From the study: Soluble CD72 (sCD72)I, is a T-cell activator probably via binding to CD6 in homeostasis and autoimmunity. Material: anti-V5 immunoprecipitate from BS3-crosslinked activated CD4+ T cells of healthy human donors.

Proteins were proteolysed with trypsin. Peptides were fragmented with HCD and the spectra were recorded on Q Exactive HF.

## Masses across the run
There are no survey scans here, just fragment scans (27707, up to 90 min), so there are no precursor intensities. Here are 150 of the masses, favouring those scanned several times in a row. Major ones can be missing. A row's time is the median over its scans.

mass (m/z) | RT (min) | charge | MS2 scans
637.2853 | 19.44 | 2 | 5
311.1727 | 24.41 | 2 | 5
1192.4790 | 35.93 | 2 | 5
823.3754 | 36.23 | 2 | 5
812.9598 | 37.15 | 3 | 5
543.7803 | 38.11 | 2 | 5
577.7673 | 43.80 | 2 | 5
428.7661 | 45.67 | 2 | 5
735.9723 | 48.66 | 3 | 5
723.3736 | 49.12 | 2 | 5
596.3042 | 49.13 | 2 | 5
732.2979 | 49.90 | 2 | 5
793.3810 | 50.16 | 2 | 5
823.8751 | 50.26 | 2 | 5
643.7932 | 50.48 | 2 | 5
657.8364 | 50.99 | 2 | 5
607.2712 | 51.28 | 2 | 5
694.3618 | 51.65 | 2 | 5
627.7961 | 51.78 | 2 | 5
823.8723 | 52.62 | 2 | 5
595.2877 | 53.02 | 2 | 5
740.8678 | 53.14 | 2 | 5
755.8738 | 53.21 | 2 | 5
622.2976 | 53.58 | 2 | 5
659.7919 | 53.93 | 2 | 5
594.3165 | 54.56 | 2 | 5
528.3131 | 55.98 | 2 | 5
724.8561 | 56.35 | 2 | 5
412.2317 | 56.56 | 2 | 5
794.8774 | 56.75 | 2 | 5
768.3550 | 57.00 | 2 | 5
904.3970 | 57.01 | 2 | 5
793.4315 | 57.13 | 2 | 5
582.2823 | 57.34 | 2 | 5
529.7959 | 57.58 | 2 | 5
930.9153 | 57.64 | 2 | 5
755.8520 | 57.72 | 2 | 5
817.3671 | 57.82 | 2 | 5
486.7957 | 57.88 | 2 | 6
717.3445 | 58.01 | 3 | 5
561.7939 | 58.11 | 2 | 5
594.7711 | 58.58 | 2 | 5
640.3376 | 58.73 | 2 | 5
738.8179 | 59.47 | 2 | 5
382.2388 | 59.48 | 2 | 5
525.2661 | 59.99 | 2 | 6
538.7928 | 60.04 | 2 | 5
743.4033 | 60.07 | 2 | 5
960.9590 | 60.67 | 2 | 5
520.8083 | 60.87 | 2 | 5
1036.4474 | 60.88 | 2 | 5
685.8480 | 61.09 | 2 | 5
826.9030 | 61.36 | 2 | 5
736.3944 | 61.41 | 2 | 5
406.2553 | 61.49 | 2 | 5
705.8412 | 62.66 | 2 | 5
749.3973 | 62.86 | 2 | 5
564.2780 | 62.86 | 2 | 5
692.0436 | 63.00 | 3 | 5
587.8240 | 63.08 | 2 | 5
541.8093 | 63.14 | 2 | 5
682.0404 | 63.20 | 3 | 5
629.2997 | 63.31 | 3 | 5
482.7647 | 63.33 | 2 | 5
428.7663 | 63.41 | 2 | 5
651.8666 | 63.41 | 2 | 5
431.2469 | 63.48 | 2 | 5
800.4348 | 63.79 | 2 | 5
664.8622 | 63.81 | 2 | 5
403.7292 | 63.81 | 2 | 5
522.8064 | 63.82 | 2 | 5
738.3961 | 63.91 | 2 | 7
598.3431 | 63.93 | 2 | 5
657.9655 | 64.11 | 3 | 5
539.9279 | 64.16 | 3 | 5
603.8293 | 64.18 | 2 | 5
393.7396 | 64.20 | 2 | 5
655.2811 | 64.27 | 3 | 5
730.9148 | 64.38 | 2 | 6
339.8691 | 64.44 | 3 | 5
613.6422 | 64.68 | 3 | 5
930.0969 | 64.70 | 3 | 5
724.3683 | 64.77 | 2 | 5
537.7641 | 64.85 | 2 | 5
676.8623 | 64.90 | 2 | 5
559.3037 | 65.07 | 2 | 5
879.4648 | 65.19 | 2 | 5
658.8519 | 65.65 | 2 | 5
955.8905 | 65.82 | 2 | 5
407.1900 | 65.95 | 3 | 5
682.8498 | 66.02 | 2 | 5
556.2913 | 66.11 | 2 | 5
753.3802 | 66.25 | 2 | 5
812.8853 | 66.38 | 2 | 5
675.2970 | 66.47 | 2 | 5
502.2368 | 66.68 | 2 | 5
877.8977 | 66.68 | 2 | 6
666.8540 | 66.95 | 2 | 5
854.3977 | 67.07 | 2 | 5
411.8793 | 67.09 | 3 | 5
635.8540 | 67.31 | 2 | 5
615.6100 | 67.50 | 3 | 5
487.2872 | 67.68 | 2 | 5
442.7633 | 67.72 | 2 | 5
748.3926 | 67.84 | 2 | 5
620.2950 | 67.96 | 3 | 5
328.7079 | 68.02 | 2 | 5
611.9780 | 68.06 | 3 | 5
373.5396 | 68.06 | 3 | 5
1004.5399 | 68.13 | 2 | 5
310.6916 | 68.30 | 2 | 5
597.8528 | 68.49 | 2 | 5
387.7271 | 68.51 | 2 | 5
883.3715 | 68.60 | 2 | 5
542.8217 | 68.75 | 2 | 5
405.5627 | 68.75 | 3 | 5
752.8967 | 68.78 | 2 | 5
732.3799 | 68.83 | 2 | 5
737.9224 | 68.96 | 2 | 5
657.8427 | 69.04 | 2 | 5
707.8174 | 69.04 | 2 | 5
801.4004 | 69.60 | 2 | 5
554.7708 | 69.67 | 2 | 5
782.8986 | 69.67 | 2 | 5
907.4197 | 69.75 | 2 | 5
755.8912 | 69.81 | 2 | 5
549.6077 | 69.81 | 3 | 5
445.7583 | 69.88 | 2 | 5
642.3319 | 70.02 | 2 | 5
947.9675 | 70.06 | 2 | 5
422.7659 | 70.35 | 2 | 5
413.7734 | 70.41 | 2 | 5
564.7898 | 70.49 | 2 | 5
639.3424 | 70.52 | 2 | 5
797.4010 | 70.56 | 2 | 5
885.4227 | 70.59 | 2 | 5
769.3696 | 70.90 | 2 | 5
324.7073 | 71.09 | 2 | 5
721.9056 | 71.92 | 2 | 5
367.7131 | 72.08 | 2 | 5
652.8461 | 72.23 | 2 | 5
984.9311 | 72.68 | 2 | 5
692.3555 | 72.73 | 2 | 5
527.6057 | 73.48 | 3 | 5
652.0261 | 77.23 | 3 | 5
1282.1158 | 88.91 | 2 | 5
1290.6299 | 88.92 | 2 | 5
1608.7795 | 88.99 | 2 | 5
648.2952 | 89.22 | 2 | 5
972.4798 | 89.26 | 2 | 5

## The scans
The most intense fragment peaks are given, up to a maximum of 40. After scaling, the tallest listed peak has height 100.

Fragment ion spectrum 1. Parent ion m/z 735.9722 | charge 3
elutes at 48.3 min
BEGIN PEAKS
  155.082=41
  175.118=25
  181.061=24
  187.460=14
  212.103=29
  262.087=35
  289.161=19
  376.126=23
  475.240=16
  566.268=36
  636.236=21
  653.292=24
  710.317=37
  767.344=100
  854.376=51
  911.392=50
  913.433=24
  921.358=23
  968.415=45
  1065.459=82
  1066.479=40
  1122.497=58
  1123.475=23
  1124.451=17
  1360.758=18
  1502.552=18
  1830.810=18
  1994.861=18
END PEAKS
Fragment assignments:
m/z 155.082: GP internal
m/z 175.118: y1
m/z 212.103: GGP internal
m/z 262.087: b2
m/z 289.161: y3
m/z 376.126: b4
m/z 566.268: y6
m/z 636.236: b6
m/z 653.292: y7
m/z 710.317: y8
m/z 767.344: y9
m/z 854.376: y10
m/z 911.392: y11
m/z 921.358: b10
m/z 968.415: y12
m/z 1065.459: y13
m/z 1122.497: y14
m/z 1830.810: y21
Candidate: NM[Oxidation]GGPYGGGNYGPGGSGGSGGYGGR - confident
Source protein: Heterogeneous nuclear ribonucleoproteins A2/B1 (HNRNPA2B1, P22626)

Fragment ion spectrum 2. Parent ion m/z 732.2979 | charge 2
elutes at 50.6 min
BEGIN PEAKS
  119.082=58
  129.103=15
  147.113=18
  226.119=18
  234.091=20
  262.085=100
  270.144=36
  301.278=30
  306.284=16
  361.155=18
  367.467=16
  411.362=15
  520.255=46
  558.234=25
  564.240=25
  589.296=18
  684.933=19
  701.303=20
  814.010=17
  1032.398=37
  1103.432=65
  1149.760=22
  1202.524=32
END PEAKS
Fragment assignments:
m/z 129.103: y1-H2O
m/z 147.113: y1
m/z 234.091: a2
m/z 262.085: b2
m/z 361.155: b3
m/z 564.240: y5
m/z 701.303: y6
m/z 1032.398: y9
m/z 1103.432: y10
m/z 1202.524: y11
Candidate: TC[Carbamidomethyl]VADESHAGC[Carbamidomethyl]EK - confident
Source protein: Albumin (ALB, P02769, Bos taurus), a common contaminant

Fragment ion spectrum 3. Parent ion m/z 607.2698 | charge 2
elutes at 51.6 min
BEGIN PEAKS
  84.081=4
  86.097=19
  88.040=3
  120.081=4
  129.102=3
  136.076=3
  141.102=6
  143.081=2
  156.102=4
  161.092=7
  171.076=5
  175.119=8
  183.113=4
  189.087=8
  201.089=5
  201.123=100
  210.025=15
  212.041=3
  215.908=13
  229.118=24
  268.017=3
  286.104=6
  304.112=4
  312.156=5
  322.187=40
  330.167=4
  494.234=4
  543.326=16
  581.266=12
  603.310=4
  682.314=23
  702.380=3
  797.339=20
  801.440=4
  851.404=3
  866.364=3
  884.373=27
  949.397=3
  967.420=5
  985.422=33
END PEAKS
Fragment assignments:
m/z 86.097: L/I immonium
m/z 88.040: a1
m/z 120.081: F immonium
m/z 161.092: TS-CO internal
m/z 171.076: TS-H2O internal
m/z 175.119: y1
m/z 189.087: TS internal
m/z 201.123: a2
m/z 229.118: b2
m/z 286.104: TSD-H2O internal
m/z 304.112: TSD internal
m/z 312.156: b3-H2O
m/z 322.187: y2
m/z 330.167: b3
m/z 494.234: y4
m/z 581.266: y5
m/z 682.314: y6
m/z 797.339: y7
m/z 866.364: y8-H2O
m/z 884.373: y8
m/z 985.422: y9
Candidate: DITSDTSGDFR - confident
Source protein: Annexin A1 (ANXA1, P04083)

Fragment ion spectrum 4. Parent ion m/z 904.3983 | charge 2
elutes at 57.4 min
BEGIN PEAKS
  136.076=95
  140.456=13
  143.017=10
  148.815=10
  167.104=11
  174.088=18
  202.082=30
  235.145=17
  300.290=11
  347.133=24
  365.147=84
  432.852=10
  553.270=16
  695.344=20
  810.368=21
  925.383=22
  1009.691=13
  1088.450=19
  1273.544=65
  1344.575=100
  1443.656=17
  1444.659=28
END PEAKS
Fragment assignments:
m/z 136.076: Y immonium
m/z 174.088: a2
m/z 202.082: b2
m/z 347.133: b3-H2O
m/z 365.147: b3
m/z 553.270: y4
m/z 695.344: y6
m/z 810.368: y7
m/z 925.383: y8
m/z 1088.450: y9
m/z 1273.544: y11
m/z 1344.575: y12
m/z 1443.656: y13
m/z 1444.659: y13 13C
Candidate: NSYVAGQYDDAASYQR - confident
Source protein: Glucose-6-phosphate 1-dehydrogenase (G6PD, P11413)

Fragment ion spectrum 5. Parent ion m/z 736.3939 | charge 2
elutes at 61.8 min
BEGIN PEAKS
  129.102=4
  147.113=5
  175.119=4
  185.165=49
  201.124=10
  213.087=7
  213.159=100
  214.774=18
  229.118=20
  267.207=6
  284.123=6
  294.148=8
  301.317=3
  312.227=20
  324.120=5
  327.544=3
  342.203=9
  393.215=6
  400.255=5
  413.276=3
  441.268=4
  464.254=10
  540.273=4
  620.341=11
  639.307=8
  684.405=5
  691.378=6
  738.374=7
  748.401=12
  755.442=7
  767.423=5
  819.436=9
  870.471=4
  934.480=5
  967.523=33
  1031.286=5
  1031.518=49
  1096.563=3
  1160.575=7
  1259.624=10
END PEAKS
Fragment assignments:
m/z 129.102: y1-H2O
m/z 147.113: y1
m/z 185.165: a2
m/z 201.124: VE-CO internal
m/z 213.087: PD internal
m/z 213.159: b2
m/z 229.118: VE internal
m/z 284.123: PDA internal
m/z 294.148: y2
m/z 312.227: b3
m/z 342.203: LVE internal
m/z 393.215: y3
m/z 400.255: y4-CH4SO
m/z 413.276: a4
m/z 441.268: b4
m/z 464.254: y4
m/z 620.341: y6
m/z 684.405: y8-CH4SO
m/z 691.378: y7
m/z 748.401: y8
m/z 755.442: y9-CH4SO
m/z 819.436: y9
m/z 870.471: y10-CH4SO
m/z 967.523: y11-CH4SO
m/z 1031.518: y11
m/z 1096.563: y12-CH4SO
m/z 1160.575: y12
m/z 1259.624: y13
Candidate: VLVEPDAGAGVAVM[Oxidation]K - confident
Source protein: Enoyl-CoA delta isomerase 1, mitochondrial (ECI1, P42126)

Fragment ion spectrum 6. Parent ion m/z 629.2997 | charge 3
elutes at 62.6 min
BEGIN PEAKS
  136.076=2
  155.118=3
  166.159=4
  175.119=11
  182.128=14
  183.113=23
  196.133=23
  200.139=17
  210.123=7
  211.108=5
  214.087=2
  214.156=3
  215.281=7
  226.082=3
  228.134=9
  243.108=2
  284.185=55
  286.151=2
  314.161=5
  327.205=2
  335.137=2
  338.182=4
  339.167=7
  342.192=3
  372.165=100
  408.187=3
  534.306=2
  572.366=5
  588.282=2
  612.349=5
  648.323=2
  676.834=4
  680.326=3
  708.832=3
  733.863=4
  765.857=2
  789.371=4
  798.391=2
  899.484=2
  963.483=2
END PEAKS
Fragment assignments:
m/z 175.119: y1
m/z 200.139: a2
m/z 210.123: b2-H2O
m/z 211.108: b2-NH3
m/z 228.134: b2
m/z 338.182: b3-H2O
m/z 339.167: b3-NH3
m/z 572.366: y4
m/z 588.282: y9^2
m/z 648.323: y11-CH4SO^2
m/z 676.834: y12-CH4SO^2
m/z 680.326: y11^2
m/z 708.832: y12^2
m/z 733.863: y13-CH4SO^2
m/z 765.857: y13^2
m/z 963.483: y7
Candidate: QVQNGPSPDEM[Oxidation]DIQRR - confident
Source protein: Ena/VASP-like protein (EVL, Q9UI08)

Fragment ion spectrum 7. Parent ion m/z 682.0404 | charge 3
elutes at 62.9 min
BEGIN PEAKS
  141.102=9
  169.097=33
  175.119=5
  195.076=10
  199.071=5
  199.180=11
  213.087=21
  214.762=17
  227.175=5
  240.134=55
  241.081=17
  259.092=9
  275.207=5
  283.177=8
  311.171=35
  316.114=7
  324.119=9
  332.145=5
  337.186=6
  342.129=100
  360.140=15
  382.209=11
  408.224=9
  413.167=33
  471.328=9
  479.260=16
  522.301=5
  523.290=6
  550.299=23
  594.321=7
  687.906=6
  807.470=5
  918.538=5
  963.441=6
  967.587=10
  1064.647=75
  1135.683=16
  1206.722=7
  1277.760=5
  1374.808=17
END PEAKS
Fragment assignments:
m/z 141.102: AP-CO internal
m/z 169.097: AP internal
m/z 240.134: APA internal
m/z 241.081: b2-H2O
m/z 259.092: b2
m/z 275.207: y2
m/z 311.171: APAA internal
m/z 332.145: a3
m/z 337.186: PAAP internal
m/z 342.129: b3-H2O
m/z 360.140: b3
m/z 408.224: PAAPA internal
m/z 413.167: b4-H2O
m/z 471.328: y4
m/z 479.260: PAAPAA internal
m/z 523.290: PPAEK internal
m/z 594.321: PPAEKA internal
m/z 687.906: y14^2
m/z 807.470: y17^2
m/z 967.587: y9
m/z 1064.647: y10
m/z 1135.683: y11
m/z 1206.722: y12
m/z 1277.760: y13
m/z 1374.808: y14
Candidate: [Acetyl]-SETAPAAPAAAPPAEKAPVKK - confident
Source protein: Histone H1.2 (H1-2, P16403)

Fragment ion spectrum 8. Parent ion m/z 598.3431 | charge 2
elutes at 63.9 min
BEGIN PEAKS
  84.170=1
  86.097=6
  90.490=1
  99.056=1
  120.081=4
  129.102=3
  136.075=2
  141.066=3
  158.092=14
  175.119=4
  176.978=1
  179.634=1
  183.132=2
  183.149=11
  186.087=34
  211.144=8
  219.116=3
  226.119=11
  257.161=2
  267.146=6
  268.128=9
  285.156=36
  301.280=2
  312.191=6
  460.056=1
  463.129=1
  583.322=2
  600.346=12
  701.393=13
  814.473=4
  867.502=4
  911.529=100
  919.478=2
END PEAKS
Fragment assignments:
m/z 86.097: L/I immonium
m/z 158.092: a2
m/z 175.119: y1
m/z 183.149: PI-CO internal
m/z 186.087: b2
m/z 211.144: PI internal
m/z 257.161: a3
m/z 267.146: b3-H2O
m/z 268.128: b3-NH3
m/z 285.156: b3
m/z 312.191: PIT internal
m/z 583.322: y5-NH3
m/z 600.346: y5
m/z 701.393: y6
m/z 814.473: y7
m/z 911.529: y8
Candidate: NAVPITPTLNR - confident
Source protein: Alpha-S2-casein (CSN1S2, P02663, Bos taurus), a common contaminant

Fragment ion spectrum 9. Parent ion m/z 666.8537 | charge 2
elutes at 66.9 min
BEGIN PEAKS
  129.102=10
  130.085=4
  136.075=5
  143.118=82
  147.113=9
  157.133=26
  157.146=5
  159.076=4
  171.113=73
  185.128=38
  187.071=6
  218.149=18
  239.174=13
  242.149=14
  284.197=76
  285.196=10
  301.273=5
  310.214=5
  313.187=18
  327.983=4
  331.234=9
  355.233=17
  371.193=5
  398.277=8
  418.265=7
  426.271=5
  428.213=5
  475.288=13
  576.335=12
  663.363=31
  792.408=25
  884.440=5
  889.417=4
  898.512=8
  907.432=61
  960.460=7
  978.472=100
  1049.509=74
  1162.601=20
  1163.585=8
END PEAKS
Fragment assignments:
m/z 129.102: y1-H2O
m/z 130.085: y1-NH3
m/z 143.118: a2
m/z 147.113: y1
m/z 157.133: LA-CO internal
m/z 159.076: TG internal
m/z 171.113: b2
m/z 185.128: LA internal
m/z 187.071: AD internal
m/z 218.149: y2
m/z 284.197: b3
m/z 331.234: y3
m/z 355.233: b4
m/z 371.193: LAAD internal
m/z 398.277: a5
m/z 418.265: y4
m/z 426.271: b5
m/z 475.288: y5
m/z 576.335: y6
m/z 663.363: y7
m/z 792.408: y8
m/z 889.417: y9-H2O
m/z 907.432: y9
m/z 960.460: y10-H2O
m/z 978.472: y10
m/z 1049.509: y11
m/z 1162.601: y12
Candidate: GILAADESTGSIAK - confident
Source protein: Fructose-bisphosphate aldolase A (ALDOA, P04075)

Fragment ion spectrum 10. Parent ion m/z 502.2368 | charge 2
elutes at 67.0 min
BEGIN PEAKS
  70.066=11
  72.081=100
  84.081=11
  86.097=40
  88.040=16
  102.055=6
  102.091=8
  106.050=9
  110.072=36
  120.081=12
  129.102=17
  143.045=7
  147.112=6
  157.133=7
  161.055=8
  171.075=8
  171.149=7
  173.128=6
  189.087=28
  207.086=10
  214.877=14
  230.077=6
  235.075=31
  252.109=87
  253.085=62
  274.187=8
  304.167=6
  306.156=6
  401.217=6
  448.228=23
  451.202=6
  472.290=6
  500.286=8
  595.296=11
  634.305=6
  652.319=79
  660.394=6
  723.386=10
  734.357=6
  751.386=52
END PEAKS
Fragment assignments:
m/z 70.066: P immonium
m/z 72.081: V immonium
m/z 88.040: y1-H2O
m/z 106.050: y1
m/z 110.072: H immonium
m/z 120.081: F immonium
m/z 189.087: y2-CH4SO
m/z 235.075: y2-H2O
m/z 252.109: b2
m/z 253.085: y2
m/z 304.167: VFG internal
m/z 401.217: PVFG internal
m/z 448.228: b4
m/z 451.202: FGVM[Oxidation] internal
m/z 500.286: PVFGV internal
m/z 595.296: b5
m/z 634.305: b6-H2O
m/z 652.319: b6
m/z 734.357: b7-NH3
m/z 751.386: b7
Candidate: HNPVFGVM[Oxidation]S - confident
Source protein: Actin-related protein 3 (ACTR3, P61158) (or a close relative)

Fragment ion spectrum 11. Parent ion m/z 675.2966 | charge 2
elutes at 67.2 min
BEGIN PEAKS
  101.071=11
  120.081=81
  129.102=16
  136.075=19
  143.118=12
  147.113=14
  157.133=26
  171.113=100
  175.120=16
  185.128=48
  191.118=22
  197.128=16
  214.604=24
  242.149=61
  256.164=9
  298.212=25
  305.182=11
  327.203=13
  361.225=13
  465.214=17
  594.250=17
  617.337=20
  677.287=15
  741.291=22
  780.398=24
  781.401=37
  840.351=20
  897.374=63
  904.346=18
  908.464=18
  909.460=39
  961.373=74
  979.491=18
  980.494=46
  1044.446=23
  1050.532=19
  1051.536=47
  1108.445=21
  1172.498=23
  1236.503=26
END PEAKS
Fragment assignments:
m/z 120.081: F immonium
m/z 129.102: y1-H2O
m/z 136.075: Y immonium
m/z 143.118: a2
m/z 147.113: y1
m/z 171.113: b2
m/z 242.149: b3
m/z 305.182: y3
m/z 465.214: y4
m/z 594.250: y5
m/z 677.287: y6-CH4SO
m/z 741.291: y6
m/z 840.351: y7-CH4SO
m/z 897.374: y8-CH4SO
m/z 904.346: y7
m/z 961.373: y8
m/z 1044.446: y9-CH4SO
m/z 1108.445: y9
m/z 1172.498: y11-CH4SO
m/z 1236.503: y11
Candidate: IGAFGYM[Oxidation]EC[Carbamidomethyl]SAK - confident
Source protein: Transforming protein RhoA (RHOA, P61586)
Further peaks fit a co-eluting peptide: ALIAAQYSGAQVR (2+), giving y1 175.120, b2 185.128, b3 298.212, y6 617.337, y7 780.398, y8 908.464, y9 979.491, y10 1050.532

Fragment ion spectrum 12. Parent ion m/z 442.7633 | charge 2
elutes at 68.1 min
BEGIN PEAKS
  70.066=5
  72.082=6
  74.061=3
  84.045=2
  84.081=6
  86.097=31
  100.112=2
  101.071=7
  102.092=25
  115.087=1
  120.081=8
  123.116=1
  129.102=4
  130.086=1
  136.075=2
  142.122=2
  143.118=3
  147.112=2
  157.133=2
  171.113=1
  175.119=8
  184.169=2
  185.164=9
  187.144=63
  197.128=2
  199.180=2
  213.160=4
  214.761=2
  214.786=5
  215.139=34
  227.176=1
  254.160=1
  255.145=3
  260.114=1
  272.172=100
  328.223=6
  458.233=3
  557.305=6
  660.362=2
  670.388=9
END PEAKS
Fragment assignments:
m/z 70.066: P immonium
m/z 72.082: V immonium
m/z 74.061: a1
m/z 86.097: L/I immonium
m/z 143.118: VA-CO internal
m/z 171.113: VA internal
m/z 175.119: y1
m/z 185.164: LV-CO internal
m/z 187.144: a2
m/z 197.128: b2-H2O
m/z 199.180: LL-CO internal
m/z 213.160: LV internal
m/z 215.139: b2
m/z 227.176: LL internal
m/z 254.160: y2-H2O
m/z 255.145: y2-NH3
m/z 272.172: y2
m/z 328.223: b3
m/z 458.233: y4
m/z 557.305: y5
m/z 670.388: y6
Candidate: TLLVADPR - confident
Source protein: Small ribosomal subunit protein uS9 (RPS16, P62249)

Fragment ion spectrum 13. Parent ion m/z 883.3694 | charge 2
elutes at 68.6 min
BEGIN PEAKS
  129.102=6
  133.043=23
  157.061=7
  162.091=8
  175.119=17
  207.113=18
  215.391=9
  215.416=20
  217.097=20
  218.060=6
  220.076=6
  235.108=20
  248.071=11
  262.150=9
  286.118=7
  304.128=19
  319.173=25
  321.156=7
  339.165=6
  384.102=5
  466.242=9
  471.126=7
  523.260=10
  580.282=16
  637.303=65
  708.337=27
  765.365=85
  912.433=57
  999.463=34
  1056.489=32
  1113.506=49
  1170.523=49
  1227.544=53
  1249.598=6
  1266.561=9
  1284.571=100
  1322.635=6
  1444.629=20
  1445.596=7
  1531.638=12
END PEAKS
Fragment assignments:
m/z 133.043: C(cam) immonium
m/z 175.119: y1
m/z 207.113: a2
m/z 217.097: b2-H2O
m/z 218.060: C[Carbamidomethyl]G internal
m/z 220.076: SC[Carbamidomethyl]-CO internal
m/z 235.108: b2
m/z 248.071: SC[Carbamidomethyl] internal
m/z 262.150: y2
m/z 304.128: b3-H2O
m/z 319.173: y3
m/z 466.242: y4
m/z 523.260: y5
m/z 580.282: y6
m/z 637.303: y7
m/z 708.337: y8
m/z 765.365: y9
m/z 912.433: y10
m/z 999.463: y11
m/z 1056.489: y12
m/z 1113.506: y13
m/z 1170.523: y14
m/z 1227.544: y15
m/z 1266.561: y16-H2O
m/z 1284.571: y16
m/z 1531.638: y18
Candidate: FSSC[Carbamidomethyl]GGGGGSFGAGGGFGSR - confident
Source protein: Keratin, type II cytoskeletal 1 (KRT1, P04264) (or a close relative), a common contaminant

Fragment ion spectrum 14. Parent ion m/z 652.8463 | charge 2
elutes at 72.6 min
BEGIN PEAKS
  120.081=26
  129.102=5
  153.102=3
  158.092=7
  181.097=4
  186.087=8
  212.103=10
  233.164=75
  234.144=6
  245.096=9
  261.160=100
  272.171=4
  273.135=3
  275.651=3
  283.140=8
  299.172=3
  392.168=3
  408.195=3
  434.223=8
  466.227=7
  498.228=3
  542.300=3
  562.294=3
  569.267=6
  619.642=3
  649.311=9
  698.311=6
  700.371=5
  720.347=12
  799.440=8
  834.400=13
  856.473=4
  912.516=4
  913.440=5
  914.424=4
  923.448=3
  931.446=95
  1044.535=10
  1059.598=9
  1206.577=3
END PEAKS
Fragment assignments:
m/z 120.081: F immonium
m/z 129.102: y1-H2O
m/z 158.092: NA-CO internal
m/z 186.087: NA internal
m/z 212.103: PN internal
m/z 233.164: a2
m/z 234.144: y2
m/z 261.160: b2
m/z 283.140: PNA internal
m/z 434.223: y4
m/z 466.227: y9^2
m/z 498.228: PNASQ internal
m/z 569.267: PNASQA internal
m/z 649.311: y6
m/z 720.347: y7
m/z 834.400: y8
m/z 913.440: y9-H2O
m/z 914.424: y9-NH3
m/z 931.446: y9
m/z 1044.535: y10
Candidate: FLIPNASQAESK - confident
Source protein: 14-3-3 protein zeta/delta (YWHAZ, P63104)

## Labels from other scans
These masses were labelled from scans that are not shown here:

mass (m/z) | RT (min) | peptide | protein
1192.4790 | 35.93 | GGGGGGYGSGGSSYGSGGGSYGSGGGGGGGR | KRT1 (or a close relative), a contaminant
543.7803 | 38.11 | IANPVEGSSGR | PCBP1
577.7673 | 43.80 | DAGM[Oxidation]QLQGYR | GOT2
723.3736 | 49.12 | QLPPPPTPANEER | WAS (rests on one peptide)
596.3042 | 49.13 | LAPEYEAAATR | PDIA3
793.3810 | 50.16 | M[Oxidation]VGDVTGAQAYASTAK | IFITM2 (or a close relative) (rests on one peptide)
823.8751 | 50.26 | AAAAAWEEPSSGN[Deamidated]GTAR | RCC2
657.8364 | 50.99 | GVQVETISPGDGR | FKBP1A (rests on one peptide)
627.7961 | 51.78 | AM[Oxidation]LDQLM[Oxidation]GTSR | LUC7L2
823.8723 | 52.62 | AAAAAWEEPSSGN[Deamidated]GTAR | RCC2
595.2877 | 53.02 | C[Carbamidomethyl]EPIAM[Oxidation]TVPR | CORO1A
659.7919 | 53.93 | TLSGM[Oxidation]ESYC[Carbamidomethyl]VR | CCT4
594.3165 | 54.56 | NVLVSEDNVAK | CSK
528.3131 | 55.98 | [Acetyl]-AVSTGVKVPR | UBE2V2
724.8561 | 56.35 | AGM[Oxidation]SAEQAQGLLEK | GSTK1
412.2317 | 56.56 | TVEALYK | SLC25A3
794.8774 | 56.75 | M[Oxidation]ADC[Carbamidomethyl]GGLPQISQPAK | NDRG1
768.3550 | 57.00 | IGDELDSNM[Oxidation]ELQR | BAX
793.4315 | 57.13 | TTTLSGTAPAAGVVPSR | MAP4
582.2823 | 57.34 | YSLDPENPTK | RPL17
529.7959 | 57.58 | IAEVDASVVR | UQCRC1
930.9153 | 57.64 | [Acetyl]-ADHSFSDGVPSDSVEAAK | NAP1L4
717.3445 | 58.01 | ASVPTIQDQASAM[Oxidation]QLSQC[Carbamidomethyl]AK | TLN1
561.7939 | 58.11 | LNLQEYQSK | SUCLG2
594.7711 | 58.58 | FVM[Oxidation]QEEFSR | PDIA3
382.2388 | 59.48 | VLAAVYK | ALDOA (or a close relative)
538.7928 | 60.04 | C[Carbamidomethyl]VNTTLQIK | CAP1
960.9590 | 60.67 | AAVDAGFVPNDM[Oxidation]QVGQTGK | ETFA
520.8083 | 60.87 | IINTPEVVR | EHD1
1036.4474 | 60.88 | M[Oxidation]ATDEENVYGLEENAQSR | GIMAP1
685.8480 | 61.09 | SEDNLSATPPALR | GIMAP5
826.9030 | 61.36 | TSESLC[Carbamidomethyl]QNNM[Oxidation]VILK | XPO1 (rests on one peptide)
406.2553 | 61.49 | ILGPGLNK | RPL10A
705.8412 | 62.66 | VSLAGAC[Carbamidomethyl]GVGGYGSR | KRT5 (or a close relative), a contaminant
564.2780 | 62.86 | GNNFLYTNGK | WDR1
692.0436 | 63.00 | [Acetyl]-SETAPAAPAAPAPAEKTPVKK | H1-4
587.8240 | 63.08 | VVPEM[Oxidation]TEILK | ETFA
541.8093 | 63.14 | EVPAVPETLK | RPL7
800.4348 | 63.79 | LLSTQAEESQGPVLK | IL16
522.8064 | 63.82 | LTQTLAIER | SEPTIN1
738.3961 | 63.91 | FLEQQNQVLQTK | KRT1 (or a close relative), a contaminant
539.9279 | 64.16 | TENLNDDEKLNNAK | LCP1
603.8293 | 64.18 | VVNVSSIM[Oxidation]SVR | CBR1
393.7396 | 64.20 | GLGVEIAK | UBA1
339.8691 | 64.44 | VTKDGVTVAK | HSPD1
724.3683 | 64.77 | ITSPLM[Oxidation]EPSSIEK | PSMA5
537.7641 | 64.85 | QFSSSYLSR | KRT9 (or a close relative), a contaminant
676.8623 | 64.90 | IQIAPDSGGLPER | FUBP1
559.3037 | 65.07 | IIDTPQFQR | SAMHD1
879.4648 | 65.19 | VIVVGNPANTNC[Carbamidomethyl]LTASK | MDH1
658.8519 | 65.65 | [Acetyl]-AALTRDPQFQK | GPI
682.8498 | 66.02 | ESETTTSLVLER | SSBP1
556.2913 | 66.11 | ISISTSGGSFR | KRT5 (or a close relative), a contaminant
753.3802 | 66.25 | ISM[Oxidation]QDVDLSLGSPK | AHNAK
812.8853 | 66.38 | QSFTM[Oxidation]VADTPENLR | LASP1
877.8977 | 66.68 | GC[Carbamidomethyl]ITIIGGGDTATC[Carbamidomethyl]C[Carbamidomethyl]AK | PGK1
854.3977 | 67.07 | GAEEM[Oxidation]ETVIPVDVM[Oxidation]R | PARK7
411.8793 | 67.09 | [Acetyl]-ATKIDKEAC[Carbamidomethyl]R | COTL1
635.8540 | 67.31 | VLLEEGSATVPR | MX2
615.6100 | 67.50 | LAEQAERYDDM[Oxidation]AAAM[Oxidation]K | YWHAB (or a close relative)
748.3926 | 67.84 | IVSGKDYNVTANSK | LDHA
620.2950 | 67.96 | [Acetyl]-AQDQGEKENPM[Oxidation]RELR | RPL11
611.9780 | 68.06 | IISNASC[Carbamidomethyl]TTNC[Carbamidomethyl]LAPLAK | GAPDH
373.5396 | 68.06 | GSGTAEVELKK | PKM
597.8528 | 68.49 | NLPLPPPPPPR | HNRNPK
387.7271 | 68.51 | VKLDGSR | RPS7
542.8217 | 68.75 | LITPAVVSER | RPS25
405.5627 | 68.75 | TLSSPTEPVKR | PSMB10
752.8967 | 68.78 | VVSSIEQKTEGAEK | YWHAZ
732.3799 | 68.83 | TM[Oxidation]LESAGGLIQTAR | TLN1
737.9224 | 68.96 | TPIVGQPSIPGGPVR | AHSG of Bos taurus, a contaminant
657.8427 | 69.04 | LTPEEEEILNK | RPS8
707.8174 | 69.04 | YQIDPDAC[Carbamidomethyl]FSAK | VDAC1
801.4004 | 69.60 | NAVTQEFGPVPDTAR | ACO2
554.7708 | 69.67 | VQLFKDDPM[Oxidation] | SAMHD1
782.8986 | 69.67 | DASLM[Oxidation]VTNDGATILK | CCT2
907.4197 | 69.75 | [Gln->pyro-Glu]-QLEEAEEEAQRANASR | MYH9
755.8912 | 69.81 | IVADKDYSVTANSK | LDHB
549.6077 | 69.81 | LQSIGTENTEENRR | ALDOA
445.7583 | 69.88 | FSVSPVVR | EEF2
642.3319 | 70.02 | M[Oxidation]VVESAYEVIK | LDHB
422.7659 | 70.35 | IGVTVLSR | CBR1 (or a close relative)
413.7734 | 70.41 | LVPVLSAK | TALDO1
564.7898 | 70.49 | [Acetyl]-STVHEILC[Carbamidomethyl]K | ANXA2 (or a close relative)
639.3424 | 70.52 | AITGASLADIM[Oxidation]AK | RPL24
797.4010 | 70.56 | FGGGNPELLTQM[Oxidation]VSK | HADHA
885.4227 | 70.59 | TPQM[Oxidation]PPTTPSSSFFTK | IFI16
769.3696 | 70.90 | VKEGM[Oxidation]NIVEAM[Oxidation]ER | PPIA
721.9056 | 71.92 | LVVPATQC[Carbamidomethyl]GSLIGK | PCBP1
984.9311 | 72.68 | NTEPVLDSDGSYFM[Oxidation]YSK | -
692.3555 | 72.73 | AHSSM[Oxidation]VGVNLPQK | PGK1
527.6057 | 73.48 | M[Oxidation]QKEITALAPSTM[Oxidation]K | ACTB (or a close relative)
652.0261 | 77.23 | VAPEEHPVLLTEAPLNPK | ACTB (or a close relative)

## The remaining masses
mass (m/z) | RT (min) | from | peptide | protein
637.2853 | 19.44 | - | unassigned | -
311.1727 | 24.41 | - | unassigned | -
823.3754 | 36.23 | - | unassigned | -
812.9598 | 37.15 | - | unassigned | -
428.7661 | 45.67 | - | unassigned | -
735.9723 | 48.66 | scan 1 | NM[Oxidation]GGPYGGGNYGPGGSGGSGGYGGR | HNRNPA2B1
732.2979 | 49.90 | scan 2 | TC[Carbamidomethyl]VADESHAGC[Carbamidomethyl]EK | ALB of Bos taurus, a contaminant
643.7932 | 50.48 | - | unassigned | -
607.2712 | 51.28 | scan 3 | DITSDTSGDFR | ANXA1
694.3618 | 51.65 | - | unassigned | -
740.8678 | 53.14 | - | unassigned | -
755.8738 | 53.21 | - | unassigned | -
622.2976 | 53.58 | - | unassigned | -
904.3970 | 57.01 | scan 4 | NSYVAGQYDDAASYQR | G6PD
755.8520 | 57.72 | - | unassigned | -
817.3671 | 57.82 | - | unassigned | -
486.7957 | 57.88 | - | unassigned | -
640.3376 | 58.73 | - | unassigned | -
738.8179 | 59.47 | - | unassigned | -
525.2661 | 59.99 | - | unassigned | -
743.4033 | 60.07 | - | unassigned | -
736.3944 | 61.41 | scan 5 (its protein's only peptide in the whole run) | VLVEPDAGAGVAVM[Oxidation]K | ECI1 (rests on one peptide)
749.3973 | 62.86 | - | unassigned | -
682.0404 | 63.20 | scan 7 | [Acetyl]-SETAPAAPAAAPPAEKAPVKK | H1-2
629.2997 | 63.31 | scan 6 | QVQNGPSPDEM[Oxidation]DIQRR | EVL
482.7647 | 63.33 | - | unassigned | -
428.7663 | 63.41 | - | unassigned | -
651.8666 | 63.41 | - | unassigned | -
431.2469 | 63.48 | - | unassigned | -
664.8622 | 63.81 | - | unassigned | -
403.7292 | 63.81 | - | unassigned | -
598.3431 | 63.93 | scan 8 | NAVPITPTLNR | CSN1S2 of Bos taurus, a contaminant
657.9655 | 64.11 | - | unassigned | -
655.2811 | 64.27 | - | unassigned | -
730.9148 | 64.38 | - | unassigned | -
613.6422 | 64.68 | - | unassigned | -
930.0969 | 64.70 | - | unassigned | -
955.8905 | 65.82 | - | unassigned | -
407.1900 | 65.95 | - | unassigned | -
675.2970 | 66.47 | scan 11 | IGAFGYM[Oxidation]EC[Carbamidomethyl]SAK | RHOA
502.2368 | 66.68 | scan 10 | HNPVFGVM[Oxidation]S | ACTR3 (or a close relative)
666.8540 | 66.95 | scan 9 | GILAADESTGSIAK | ALDOA
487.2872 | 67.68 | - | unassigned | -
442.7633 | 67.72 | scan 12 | TLLVADPR | RPS16
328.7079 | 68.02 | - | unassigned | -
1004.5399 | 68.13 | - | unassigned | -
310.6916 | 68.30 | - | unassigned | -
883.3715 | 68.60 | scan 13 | FSSC[Carbamidomethyl]GGGGGSFGAGGGFGSR | KRT1 (or a close relative), a contaminant
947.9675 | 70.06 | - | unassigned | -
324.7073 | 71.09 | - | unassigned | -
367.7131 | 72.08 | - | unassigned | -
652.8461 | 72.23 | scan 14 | FLIPNASQAESK | YWHAZ
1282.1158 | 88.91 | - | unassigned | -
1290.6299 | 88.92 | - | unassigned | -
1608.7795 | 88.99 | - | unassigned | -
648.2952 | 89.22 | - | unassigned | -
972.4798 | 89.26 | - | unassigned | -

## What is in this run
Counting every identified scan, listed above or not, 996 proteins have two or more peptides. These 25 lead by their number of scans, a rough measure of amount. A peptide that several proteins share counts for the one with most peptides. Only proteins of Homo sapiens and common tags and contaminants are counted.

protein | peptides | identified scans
Actin, cytoplasmic 1 (ACTB, P60709) | 36 | 383
Myosin-9 (MYH9, P35579) | 101 | 323
Keratin, type II cytoskeletal 1 (KRT1, P04264), a common contaminant | 36 | 196
Albumin (ALB, P02769, Bos taurus), a common contaminant | 34 | 185
Keratin, type I cytoskeletal 10 (KRT10, P13645), a common contaminant | 30 | 163
Filamin-A (FLNA, P21333) | 44 | 134
Moesin (MSN, P26038) | 35 | 127
Coronin-1A (CORO1A, P31146) | 25 | 127
Small ribosomal subunit protein uS13 (RPS18, P62269) | 16 | 120
Talin-1 (TLN1, Q9Y490) | 52 | 116
Keratin, type I cytoskeletal 9 (KRT9, P35527), a common contaminant | 22 | 116
Plectin (PLEC, Q15149) | 62 | 105
Keratin, type II cytoskeletal 2 epidermal (KRT2, P35908), a common contaminant | 22 | 101
L-lactate dehydrogenase B chain (LDHB, P07195) | 12 | 97
Phosphoglycerate kinase 1 (PGK1, P00558) | 24 | 95
Fructose-bisphosphate aldolase A (ALDOA, P04075) | 18 | 91
Glyceraldehyde-3-phosphate dehydrogenase (GAPDH, P04406) | 16 | 89
Plastin-2 (LCP1, P13796) | 22 | 86
14-3-3 protein zeta/delta (YWHAZ, P63104) | 16 | 86
Elongation factor 2 (EEF2, P13639) | 19 | 80
Heat shock cognate 71 kDa protein (HSPA8, P11142) | 21 | 76
Heat shock protein HSP 90-alpha (HSP90AA1, P07900) | 19 | 76
Trypsin (P00761, Sus scrofa), a common contaminant | 4 | 76
Poly(rC)-binding protein 1 (PCBP1, Q15365) | 13 | 73
60 kDa heat shock protein, mitochondrial (HSPD1, P10809) | 22 | 68